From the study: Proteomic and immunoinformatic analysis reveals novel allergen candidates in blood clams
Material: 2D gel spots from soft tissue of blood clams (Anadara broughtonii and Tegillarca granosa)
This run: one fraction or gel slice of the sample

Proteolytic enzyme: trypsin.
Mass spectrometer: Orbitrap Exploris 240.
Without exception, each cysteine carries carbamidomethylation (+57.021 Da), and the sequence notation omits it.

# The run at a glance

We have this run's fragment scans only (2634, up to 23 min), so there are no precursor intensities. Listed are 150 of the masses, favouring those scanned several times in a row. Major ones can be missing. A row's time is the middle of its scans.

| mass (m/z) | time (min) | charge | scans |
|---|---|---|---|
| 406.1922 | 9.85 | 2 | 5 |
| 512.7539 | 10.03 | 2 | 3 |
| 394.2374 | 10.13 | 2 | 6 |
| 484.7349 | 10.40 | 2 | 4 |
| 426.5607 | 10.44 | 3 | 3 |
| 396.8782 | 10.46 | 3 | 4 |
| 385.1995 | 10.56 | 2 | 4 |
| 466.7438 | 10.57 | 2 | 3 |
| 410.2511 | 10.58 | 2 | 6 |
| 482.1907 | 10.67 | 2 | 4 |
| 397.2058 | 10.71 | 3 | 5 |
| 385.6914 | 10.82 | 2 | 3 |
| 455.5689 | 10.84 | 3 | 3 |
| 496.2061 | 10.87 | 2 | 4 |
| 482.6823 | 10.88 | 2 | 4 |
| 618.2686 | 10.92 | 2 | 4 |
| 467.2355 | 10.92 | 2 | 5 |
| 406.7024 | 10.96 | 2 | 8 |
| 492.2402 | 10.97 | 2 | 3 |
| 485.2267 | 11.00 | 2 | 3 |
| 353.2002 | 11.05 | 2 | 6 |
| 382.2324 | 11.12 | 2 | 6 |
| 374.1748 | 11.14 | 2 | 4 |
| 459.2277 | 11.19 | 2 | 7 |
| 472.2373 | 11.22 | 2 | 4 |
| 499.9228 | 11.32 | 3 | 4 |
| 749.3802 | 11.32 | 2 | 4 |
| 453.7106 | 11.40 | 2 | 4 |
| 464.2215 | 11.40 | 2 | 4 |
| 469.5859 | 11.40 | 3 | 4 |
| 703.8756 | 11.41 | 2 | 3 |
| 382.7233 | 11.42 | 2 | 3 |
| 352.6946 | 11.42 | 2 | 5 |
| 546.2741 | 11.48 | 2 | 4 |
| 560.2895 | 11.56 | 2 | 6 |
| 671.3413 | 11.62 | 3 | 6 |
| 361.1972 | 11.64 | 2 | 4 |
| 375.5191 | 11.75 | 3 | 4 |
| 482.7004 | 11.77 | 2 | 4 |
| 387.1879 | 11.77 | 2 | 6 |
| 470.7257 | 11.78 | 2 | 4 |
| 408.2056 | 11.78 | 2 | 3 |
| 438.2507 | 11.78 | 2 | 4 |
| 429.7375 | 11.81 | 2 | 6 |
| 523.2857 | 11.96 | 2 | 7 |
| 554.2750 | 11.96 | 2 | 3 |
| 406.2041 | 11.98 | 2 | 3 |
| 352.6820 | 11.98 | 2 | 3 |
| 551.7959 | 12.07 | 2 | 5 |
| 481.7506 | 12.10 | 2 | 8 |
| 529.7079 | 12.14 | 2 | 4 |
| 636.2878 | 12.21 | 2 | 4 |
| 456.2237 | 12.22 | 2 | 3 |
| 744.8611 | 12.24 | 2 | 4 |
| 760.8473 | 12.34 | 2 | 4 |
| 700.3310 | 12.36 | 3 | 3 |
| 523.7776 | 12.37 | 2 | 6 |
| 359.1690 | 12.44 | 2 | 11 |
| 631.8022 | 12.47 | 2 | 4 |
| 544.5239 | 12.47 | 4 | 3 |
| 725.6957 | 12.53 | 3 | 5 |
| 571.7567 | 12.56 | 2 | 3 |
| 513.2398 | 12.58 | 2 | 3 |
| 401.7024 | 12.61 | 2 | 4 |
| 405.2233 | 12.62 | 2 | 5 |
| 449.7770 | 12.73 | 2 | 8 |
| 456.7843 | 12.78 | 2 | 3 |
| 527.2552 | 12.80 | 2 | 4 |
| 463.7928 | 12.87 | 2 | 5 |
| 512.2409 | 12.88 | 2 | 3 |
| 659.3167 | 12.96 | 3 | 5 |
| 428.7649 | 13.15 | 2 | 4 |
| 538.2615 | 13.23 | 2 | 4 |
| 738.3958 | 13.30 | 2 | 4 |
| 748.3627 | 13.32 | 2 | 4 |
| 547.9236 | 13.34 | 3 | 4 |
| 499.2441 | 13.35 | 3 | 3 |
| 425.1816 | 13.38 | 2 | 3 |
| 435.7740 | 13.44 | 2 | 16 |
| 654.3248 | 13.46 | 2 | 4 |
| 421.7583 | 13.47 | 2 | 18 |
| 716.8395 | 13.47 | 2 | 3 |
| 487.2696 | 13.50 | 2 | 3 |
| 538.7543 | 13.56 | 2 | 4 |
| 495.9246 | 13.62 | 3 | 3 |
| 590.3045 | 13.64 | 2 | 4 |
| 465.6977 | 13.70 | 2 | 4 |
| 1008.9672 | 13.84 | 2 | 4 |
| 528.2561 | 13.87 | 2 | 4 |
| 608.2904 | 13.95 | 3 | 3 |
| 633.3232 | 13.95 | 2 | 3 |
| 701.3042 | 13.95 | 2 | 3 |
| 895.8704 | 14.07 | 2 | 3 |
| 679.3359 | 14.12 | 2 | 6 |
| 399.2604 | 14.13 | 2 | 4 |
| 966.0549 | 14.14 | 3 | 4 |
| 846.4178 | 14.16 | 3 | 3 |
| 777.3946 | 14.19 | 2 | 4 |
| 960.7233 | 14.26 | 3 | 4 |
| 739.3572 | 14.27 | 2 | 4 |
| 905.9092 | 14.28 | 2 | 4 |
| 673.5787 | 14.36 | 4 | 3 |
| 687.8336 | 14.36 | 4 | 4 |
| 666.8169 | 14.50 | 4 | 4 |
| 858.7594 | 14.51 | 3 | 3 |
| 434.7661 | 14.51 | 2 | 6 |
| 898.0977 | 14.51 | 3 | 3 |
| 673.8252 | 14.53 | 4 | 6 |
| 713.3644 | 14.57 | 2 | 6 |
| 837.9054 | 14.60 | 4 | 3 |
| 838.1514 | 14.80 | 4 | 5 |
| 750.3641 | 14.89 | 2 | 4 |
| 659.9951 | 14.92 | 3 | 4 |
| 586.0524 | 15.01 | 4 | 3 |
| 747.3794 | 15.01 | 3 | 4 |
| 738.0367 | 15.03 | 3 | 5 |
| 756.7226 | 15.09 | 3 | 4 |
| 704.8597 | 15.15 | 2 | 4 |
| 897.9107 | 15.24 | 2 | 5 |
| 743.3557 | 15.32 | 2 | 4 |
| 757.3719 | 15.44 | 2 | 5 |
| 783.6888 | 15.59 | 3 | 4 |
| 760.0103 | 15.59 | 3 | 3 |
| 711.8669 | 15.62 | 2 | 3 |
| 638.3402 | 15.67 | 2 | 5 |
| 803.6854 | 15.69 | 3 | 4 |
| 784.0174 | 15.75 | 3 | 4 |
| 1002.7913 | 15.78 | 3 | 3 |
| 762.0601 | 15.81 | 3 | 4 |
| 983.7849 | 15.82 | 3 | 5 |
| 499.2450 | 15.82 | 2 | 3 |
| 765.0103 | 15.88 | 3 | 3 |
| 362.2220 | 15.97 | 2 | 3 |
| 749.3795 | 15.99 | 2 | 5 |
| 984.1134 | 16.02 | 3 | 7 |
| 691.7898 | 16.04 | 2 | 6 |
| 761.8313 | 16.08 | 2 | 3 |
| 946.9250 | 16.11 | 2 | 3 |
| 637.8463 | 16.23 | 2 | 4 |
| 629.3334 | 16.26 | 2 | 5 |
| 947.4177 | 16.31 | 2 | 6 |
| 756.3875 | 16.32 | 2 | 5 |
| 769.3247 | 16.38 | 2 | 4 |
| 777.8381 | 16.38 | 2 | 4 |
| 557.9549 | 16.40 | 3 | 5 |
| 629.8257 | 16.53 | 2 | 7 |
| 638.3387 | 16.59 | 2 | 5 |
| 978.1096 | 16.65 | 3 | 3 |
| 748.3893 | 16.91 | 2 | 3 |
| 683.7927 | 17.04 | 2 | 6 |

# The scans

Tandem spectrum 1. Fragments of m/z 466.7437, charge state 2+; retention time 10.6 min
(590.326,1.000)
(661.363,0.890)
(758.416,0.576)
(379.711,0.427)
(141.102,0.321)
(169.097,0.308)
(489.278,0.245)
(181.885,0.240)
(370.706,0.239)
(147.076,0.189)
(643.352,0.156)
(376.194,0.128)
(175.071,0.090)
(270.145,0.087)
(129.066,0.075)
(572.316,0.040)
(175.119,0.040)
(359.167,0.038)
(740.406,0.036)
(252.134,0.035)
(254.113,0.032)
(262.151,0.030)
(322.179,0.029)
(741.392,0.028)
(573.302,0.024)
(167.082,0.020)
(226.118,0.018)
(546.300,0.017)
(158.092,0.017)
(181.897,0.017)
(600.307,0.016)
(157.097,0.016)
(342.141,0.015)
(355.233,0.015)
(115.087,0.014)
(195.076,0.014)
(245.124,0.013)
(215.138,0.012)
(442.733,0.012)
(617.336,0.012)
Assignments:
- PA-CO internal, 141.102
- a2, 147.076
- y1-NH3, 158.092
- PA internal, 169.097
- b2, 175.071
- y1, 175.119
- TL internal, 215.138
- y2-NH3, 245.124
- PAT-H2O internal, 252.134
- b3-H2O, 254.113
- y2, 262.151
- PAT internal, 270.145
- y6-H2O(2+), 322.179
- y3-NH3, 359.167
- y7-H2O(2+), 370.706
- y3, 376.194
- y7(2+), 379.711
- y4, 489.278
- y5-H2O, 572.316
- y5-NH3, 573.302
- y5, 590.326
- y6-H2O, 643.352
- y6, 661.363
- y7-H2O, 740.406
- y7-NH3, 741.392
- y7, 758.416
Possible sequences: {"SSPATLNSR": "99%"}

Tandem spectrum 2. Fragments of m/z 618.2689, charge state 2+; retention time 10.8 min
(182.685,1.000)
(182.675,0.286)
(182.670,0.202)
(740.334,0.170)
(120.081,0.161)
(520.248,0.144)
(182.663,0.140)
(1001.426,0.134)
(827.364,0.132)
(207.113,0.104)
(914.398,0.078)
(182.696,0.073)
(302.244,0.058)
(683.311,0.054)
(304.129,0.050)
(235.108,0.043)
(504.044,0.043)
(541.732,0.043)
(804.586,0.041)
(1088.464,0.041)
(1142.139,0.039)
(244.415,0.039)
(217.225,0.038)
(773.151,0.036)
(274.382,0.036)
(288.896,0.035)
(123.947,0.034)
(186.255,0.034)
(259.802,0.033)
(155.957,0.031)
Assignments:
- immonium F, 120.081
- a2, 207.113
- b2, 235.108
- b3-H2O, 304.129
- y6, 520.248
- y7, 683.311
- y8, 740.334
- y9, 827.364
- y10, 914.398
- y11, 1001.426
- y12, 1088.464
Possible sequences: {"FSSSSGYGGGSSR": "99%"}

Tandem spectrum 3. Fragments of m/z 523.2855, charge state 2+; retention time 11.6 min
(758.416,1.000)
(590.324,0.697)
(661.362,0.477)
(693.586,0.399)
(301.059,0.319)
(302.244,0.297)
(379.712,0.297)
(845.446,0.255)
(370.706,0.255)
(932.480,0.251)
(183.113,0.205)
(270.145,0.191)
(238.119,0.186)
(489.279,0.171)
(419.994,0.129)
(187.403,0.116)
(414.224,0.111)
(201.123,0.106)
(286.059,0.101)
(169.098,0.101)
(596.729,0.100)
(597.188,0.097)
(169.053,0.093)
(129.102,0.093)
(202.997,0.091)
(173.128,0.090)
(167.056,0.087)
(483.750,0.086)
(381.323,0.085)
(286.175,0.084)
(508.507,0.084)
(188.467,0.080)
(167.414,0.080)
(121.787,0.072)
Relative to scan 1, this peptide measures about 113.08 Da heavier. Shared peaks include that scan's y4, y5, y6, y7 and y7(2+).
Assignments:
- PA internal, 169.098
- a2, 173.128
- b2-H2O, 183.113
- b2, 201.123
- b3-H2O, 270.145
- ATL internal, 286.175
- y7-H2O(2+), 370.706
- y7(2+), 379.712
- y8-H2O(2+), 414.224
- y4, 489.279
- y5, 590.324
- y6, 661.362
- y7, 758.416
- y8, 845.446
- y9, 932.480
Possible sequences: {"LSSPATLNSR": "99%"}

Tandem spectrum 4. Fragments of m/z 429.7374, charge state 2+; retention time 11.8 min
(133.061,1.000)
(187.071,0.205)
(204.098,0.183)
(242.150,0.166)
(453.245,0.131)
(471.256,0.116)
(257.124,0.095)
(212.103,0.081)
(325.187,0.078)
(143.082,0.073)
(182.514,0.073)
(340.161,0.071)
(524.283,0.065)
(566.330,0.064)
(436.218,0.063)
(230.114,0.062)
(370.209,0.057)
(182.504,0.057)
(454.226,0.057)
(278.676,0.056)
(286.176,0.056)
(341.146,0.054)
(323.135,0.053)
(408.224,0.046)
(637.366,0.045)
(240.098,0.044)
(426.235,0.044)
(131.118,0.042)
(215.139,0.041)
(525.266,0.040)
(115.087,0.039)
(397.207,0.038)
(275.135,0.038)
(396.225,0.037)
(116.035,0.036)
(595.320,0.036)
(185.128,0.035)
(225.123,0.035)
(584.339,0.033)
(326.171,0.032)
Assignments:
- AA-CO internal, 115.087
- y1-NH3, 116.035
- y1, 133.061
- AA internal, 143.082
- IA internal, 185.128
- y2-NH3, 187.071
- y2, 204.098
- QT-H2O internal, 212.103
- TI internal, 215.139
- b2-NH3, 225.123
- QT internal, 230.114
- b2, 242.150
- y3-H2O, 257.124
- y3, 275.135
- TIA internal, 286.176
- b3, 370.209
- b4-H2O, 453.245
- b4-NH3, 454.226
- b4, 471.256
- b5-H2O, 566.330
- b5, 584.339
- b6-H2O, 637.366
Possible sequences: {"IQQTIAAN": "99%"}

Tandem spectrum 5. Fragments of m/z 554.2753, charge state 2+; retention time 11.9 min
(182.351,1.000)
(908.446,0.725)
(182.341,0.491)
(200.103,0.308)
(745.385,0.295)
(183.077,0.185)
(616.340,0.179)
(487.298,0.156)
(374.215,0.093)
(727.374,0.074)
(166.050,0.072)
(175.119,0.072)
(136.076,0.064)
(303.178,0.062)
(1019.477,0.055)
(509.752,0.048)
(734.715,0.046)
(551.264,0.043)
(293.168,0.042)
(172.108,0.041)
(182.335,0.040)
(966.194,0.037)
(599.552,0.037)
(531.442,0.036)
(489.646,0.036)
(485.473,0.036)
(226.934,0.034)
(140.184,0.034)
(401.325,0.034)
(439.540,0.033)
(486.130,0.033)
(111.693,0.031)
Assignments:
- immonium Y, 136.076
- a2, 172.108
- y1, 175.119
- b2-NH3, 183.077
- b2, 200.103
- y2, 303.178
- y3, 374.215
- y4, 487.298
- y8-H2O(2+), 509.752
- y5, 616.340
- y6-H2O, 727.374
- y6, 745.385
- y7, 908.446
- y8-NH3, 1019.477
Possible sequences: {"AQYEEIAQR": "99%"}

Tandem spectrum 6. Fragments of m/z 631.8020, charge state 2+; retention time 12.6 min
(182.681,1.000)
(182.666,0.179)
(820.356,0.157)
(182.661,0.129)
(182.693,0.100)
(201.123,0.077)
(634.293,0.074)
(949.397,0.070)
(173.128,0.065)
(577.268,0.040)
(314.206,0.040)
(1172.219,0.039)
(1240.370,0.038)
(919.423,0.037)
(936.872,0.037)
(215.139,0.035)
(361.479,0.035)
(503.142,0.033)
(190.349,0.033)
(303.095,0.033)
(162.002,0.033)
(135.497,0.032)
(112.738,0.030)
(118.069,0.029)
Assignments:
- a2, 173.128
- b2, 201.123
- b3, 314.206
- y7, 577.268
- y8, 634.293
- y10, 820.356
- y11, 949.397
Possible sequences: {"SLLEGEGSSGGGGR": "90%"}

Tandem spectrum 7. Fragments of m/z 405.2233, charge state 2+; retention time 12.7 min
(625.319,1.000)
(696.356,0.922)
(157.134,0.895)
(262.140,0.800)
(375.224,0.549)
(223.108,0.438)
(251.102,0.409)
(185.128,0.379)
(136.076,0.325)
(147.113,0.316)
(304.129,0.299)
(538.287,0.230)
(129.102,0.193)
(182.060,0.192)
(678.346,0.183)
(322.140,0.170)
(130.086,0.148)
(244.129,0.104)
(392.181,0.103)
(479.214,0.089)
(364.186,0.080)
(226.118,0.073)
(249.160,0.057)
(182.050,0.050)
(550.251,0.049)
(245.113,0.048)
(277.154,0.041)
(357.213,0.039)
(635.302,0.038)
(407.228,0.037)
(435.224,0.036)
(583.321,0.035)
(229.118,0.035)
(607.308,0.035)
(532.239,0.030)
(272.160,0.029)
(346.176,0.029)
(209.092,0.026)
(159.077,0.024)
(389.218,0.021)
Assignments:
- y1-H2O, 129.102
- y1-NH3, 130.086
- immonium Y, 136.076
- y1, 147.113
- a2, 157.134
- AS internal, 159.077
- b2, 185.128
- SY-CO internal, 223.108
- LD internal, 229.118
- y2-H2O, 244.129
- y2-NH3, 245.113
- YL-CO internal, 249.160
- SY internal, 251.102
- y2, 262.140
- b3, 272.160
- YL internal, 277.154
- ASY-H2O internal, 304.129
- ASY internal, 322.140
- SYL-H2O internal, 346.176
- y3-H2O, 357.213
- SYL internal, 364.186
- y3, 375.224
- YLD internal, 392.181
- a4, 407.228
- b4, 435.224
- SYLD internal, 479.214
- y4, 538.287
- y5-H2O, 607.308
- y5, 625.319
- y6-H2O, 678.346
- y6, 696.356
Possible sequences: {"LASYLDK": "99%"}

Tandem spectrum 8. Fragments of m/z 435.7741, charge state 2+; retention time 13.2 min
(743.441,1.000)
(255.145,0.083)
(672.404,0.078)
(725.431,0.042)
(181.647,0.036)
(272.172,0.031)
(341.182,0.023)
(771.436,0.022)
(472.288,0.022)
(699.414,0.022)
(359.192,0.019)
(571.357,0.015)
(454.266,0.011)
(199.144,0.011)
Assignments:
- b2, 199.144
- y2-NH3, 255.145
- y2, 272.172
- ATVS internal, 359.192
- y4, 472.288
- y5, 571.357
- y6, 672.404
- y7-H2O, 725.431
- y7, 743.441
Possible sequences: {"(me2)-VATVSLPR": "90%"}

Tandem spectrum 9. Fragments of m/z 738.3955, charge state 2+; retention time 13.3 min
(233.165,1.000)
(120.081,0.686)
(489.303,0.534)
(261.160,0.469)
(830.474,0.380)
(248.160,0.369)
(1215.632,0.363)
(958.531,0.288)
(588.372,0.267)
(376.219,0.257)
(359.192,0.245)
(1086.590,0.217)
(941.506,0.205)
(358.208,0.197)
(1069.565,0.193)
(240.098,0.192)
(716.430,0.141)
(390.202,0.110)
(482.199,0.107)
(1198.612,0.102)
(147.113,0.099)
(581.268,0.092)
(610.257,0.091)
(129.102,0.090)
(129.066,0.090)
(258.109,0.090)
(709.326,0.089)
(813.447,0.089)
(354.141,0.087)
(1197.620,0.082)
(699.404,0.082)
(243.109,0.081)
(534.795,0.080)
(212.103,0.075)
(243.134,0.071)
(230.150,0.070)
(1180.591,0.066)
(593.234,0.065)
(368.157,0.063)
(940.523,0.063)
Assignments:
- immonium F, 120.081
- y1-H2O, 129.102
- y1, 147.113
- y2-H2O, 230.150
- a2, 233.165
- EQ-H2O internal, 240.098
- QN internal, 243.109
- LE internal, 243.134
- y2, 248.160
- EQ internal, 258.109
- b2, 261.160
- y3-H2O, 358.208
- y3-NH3, 359.192
- y3, 376.219
- b3, 390.202
- y4, 489.303
- y9-H2O(2+), 534.795
- y5, 588.372
- y6-NH3, 699.404
- y6, 716.430
- y7-NH3, 813.447
- y7, 830.474
- y8-H2O, 940.523
- y8-NH3, 941.506
- y8, 958.531
- y9-NH3, 1069.565
- y9, 1086.590
- y10-H2O, 1197.620
- y10-NH3, 1198.612
- y10, 1215.632
Possible sequences: {"FLEQQNQVLQTK": "99%"}

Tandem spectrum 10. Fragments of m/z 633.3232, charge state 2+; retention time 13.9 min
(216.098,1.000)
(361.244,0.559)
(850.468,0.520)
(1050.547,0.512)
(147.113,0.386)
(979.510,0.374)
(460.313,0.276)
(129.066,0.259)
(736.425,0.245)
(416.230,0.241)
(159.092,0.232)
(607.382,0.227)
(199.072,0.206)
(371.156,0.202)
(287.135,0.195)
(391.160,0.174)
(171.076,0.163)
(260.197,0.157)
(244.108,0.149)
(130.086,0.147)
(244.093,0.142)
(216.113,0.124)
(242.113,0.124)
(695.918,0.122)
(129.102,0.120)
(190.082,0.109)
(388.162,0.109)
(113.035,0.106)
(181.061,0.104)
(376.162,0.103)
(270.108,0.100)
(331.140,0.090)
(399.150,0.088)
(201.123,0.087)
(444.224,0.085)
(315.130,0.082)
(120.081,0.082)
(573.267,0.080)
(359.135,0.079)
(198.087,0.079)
Assignments:
- immonium F, 120.081
- y1-H2O, 129.102
- y1-NH3, 130.086
- y1, 147.113
- b2-H2O, 198.087
- b2-NH3, 199.072
- VT internal, 201.123
- b2, 216.098
- EN internal, 244.093
- y2, 260.197
- b3-NH3, 270.108
- b3, 287.135
- NAE internal, 315.130
- y3, 361.244
- NEF internal, 391.160
- b4-NH3, 399.150
- y4, 460.313
- y5, 607.382
- y6, 736.425
- y7, 850.468
- y8, 979.510
- y9, 1050.547
Possible sequences: {"TNAENEFVTIK": "99%"}

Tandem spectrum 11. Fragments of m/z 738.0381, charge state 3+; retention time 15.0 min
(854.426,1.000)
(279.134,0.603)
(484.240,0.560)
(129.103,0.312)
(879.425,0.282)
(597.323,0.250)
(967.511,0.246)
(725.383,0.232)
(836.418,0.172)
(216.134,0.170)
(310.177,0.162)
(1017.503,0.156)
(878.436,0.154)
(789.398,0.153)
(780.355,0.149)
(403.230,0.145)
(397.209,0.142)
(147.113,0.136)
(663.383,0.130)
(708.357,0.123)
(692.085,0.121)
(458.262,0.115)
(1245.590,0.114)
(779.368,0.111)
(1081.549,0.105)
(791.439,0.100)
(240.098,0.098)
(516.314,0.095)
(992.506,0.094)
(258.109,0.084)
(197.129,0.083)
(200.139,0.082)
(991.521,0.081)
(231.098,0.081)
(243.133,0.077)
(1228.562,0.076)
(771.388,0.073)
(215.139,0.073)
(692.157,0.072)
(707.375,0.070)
Assignments:
- y1-H2O, 129.103
- y1, 147.113
- LT-H2O internal, 197.129
- LT internal, 215.139
- b2, 216.134
- TE internal, 231.098
- EQ-H2O internal, 240.098
- EL internal, 243.133
- EQ internal, 258.109
- y2, 310.177
- y3, 397.209
- b4, 458.262
- y4, 484.240
- y5, 597.323
- y6-H2O, 707.375
- y6-NH3, 708.357
- y6, 725.383
- b7-H2O, 771.388
- b7, 789.398
- y7-H2O, 836.418
- y7, 854.426
- y8, 967.511
- b9, 1017.503
- y9, 1081.549
- b11-NH3, 1228.562
- b11, 1245.590
Possible sequences: {"SKELTTEIDNNIEQISSYK": "99%"}

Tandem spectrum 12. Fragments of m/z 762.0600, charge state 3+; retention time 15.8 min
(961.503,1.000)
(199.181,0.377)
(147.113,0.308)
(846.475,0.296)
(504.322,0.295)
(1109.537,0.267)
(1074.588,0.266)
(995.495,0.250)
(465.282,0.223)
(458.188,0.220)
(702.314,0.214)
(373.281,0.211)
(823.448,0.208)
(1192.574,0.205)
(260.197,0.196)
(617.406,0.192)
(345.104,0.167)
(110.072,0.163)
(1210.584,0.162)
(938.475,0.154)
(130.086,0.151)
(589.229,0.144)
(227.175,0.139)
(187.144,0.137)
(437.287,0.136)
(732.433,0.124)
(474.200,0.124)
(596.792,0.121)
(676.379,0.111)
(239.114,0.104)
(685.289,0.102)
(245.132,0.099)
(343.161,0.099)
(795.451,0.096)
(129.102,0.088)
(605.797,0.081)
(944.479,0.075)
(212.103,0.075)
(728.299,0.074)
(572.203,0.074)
Assignments:
- immonium H, 110.072
- y1-H2O, 129.102
- y1-NH3, 130.086
- y1, 147.113
- y3(2+), 187.144
- a2, 199.181
- PN internal, 212.103
- b2, 227.175
- TH internal, 239.114
- IM internal, 245.132
- y2, 260.197
- LDN internal, 343.161
- DND internal, 345.104
- y3, 373.281
- a4, 437.287
- LDND internal, 458.188
- b4, 465.282
- PNFN(deam) internal, 474.200
- y4, 504.322
- b11-H2O(2+), 596.792
- b11(2+), 605.797
- y5, 617.406
- b6, 676.379
- y6, 732.433
- a7, 795.451
- b7, 823.448
- y7, 846.475
- b8, 938.475
- y8-NH3, 944.479
- y8, 961.503
- b9, 995.495
- y9, 1074.588
- b10, 1109.537
- b11-H2O, 1192.574
- b11, 1210.584
Possible sequences: {"IITHPNFN(deam)GNTLDNDIMLIK": "99%"}

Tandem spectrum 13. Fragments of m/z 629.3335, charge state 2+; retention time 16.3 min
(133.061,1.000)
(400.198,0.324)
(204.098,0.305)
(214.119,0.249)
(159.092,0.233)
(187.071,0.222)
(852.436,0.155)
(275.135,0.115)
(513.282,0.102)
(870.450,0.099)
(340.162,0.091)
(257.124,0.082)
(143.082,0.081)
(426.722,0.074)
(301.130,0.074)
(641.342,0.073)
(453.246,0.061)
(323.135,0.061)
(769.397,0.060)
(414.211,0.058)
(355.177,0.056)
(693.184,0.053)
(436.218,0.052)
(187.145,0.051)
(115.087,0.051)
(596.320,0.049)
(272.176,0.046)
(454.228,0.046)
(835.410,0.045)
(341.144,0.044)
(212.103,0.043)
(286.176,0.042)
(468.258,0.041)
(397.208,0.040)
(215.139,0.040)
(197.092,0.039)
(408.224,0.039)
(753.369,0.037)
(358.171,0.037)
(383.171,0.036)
Against scan 4, the neutral mass is about 399.19 Da heavier. The peaks in common include that scan's y1, y2 and y3. Shifted by that mass: that scan's b2 to 641.342 (b5 here), b3 to 769.397 (b6 here), b4 to 870.450 (b7 here).
Assignments:
- AA-CO internal, 115.087
- y1, 133.061
- AA internal, 143.082
- immonium W, 159.092
- y2-NH3, 187.071
- TI-CO internal, 187.145
- b2-NH3, 197.092
- y2, 204.098
- b2, 214.119
- TI internal, 215.139
- y3-H2O, 257.124
- y3, 275.135
- TIA internal, 286.176
- NW internal, 301.130
- QQT-H2O internal, 340.162
- QQT internal, 358.171
- b3-NH3, 383.171
- b3, 400.198
- NWI internal, 414.211
- b4, 513.282
- b5, 641.342
- b6, 769.397
- b7-H2O, 852.436
- b7, 870.450
Possible sequences: {"VNWIQQTIAAN": "99%"}

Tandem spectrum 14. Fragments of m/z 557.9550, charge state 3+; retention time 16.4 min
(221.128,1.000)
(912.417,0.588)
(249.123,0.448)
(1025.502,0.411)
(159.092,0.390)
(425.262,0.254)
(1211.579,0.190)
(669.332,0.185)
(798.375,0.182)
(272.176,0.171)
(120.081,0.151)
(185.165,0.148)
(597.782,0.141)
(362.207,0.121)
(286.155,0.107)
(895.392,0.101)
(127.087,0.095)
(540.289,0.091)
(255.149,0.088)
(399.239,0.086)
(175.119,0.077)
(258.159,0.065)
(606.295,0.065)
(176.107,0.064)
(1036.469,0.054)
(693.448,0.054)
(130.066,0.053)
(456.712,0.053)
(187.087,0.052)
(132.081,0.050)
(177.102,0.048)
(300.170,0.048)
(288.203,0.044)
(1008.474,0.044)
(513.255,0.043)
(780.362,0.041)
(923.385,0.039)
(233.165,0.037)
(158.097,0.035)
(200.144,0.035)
Assignments:
- immonium F, 120.081
- immonium W, 159.092
- y1, 175.119
- a2, 221.128
- b2, 249.123
- VW-CO internal, 258.159
- WI-CO internal, 272.176
- VW internal, 286.155
- y2, 288.203
- WI internal, 300.170
- b3, 362.207
- LVW internal, 399.239
- y3, 425.262
- y7(2+), 456.712
- y8(2+), 513.255
- y4, 540.289
- y9-NH3(2+), 597.782
- y9(2+), 606.295
- y5, 669.332
- y6-H2O, 780.362
- y6, 798.375
- y7-NH3, 895.392
- y7, 912.417
- y8-NH3, 1008.474
- y8, 1025.502
- y9, 1211.579
Possible sequences: {"TFLVWINEEDHLR": "99%"}

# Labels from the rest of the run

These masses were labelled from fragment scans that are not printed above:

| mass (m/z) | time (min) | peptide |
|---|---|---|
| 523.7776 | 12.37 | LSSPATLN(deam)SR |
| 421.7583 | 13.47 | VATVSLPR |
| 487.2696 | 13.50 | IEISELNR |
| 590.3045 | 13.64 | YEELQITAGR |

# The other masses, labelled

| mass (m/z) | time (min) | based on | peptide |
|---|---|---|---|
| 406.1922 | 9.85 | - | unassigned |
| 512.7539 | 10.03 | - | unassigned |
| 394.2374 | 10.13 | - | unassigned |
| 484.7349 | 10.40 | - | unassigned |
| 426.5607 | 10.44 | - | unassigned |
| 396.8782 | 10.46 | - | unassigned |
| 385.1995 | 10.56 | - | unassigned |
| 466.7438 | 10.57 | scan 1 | SSPATLNSR |
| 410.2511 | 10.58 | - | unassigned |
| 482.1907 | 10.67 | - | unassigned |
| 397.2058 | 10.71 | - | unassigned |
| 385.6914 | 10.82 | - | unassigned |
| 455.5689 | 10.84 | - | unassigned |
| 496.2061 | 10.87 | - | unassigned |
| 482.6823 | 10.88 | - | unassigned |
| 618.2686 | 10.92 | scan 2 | FSSSSGYGGGSSR |
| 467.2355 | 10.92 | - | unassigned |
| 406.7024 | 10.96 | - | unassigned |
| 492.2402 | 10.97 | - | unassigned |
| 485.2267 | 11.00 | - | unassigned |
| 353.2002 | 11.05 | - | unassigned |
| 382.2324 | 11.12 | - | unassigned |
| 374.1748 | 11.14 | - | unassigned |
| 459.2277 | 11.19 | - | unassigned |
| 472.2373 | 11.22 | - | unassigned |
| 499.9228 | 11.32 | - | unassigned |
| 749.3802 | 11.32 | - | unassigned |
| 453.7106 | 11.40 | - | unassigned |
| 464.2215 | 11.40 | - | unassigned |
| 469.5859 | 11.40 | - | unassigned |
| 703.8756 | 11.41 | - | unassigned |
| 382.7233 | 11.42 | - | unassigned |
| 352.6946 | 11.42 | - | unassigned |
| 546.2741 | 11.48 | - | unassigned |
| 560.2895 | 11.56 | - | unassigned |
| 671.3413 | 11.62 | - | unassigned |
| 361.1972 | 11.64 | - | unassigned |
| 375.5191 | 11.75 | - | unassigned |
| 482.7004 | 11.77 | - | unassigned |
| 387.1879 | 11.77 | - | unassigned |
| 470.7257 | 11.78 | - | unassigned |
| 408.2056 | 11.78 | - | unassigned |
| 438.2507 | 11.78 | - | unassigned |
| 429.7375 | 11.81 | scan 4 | IQQTIAAN |
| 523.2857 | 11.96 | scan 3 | LSSPATLNSR |
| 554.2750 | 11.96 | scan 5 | AQYEEIAQR |
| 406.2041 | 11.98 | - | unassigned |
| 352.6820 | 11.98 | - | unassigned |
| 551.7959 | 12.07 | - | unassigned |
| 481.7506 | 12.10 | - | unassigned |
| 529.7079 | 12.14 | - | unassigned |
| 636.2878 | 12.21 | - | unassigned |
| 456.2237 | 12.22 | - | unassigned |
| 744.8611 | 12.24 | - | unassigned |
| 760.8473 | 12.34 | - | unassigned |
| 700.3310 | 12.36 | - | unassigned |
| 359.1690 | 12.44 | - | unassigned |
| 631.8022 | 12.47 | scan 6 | SLLEGEGSSGGGGR |
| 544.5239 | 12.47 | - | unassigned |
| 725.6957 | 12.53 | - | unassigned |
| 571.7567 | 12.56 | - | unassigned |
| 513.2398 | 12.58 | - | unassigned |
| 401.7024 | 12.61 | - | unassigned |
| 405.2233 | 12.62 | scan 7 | LASYLDK |
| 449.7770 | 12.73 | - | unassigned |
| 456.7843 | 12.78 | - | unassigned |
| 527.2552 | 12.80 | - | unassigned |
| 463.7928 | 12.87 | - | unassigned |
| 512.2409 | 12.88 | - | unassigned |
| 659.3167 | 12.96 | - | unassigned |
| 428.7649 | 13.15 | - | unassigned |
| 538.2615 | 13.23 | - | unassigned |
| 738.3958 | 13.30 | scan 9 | FLEQQNQVLQTK |
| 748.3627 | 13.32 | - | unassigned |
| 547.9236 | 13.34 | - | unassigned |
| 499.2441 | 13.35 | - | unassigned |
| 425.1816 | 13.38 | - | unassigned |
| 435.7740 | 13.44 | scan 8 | (me2)-VATVSLPR |
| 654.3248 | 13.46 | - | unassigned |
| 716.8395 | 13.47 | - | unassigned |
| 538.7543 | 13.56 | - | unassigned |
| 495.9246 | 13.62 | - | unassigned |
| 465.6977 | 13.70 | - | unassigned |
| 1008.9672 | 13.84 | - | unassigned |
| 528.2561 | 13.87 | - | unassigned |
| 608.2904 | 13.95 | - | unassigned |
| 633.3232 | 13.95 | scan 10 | TNAENEFVTIK |
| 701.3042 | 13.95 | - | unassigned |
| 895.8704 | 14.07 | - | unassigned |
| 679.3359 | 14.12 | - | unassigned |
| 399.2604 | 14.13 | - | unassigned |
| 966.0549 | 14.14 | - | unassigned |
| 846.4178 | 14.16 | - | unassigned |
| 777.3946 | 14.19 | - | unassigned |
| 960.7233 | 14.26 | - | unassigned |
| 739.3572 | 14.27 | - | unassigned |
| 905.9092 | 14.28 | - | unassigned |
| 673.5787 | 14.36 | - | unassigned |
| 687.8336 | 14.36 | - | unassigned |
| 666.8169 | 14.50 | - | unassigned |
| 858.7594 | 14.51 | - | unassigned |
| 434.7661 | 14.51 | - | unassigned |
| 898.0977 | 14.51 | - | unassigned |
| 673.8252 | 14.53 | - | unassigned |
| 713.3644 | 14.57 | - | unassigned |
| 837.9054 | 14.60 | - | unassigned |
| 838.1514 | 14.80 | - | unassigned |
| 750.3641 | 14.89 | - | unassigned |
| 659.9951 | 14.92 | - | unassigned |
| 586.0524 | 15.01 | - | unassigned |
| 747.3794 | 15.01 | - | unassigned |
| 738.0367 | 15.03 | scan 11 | SKELTTEIDNNIEQISSYK |
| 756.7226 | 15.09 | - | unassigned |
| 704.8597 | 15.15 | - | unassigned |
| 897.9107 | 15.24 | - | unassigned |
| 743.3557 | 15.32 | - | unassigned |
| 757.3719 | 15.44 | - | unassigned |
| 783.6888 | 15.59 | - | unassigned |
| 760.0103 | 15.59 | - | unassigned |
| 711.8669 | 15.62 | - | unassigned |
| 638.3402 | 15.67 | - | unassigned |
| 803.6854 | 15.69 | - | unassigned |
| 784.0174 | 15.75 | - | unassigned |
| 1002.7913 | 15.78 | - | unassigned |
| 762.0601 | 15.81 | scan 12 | IITHPNFN(deam)GNTLDNDIMLIK |
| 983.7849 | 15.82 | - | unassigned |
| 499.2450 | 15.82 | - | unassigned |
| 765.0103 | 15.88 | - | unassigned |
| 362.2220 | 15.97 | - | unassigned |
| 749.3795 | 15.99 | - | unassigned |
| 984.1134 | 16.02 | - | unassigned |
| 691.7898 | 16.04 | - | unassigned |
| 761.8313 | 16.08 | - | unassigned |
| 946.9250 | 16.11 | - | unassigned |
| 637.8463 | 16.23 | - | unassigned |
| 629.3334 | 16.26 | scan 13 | VNWIQQTIAAN |
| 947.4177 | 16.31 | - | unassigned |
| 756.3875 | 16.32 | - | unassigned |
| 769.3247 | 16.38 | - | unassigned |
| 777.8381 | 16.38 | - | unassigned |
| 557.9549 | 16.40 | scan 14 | TFLVWINEEDHLR |
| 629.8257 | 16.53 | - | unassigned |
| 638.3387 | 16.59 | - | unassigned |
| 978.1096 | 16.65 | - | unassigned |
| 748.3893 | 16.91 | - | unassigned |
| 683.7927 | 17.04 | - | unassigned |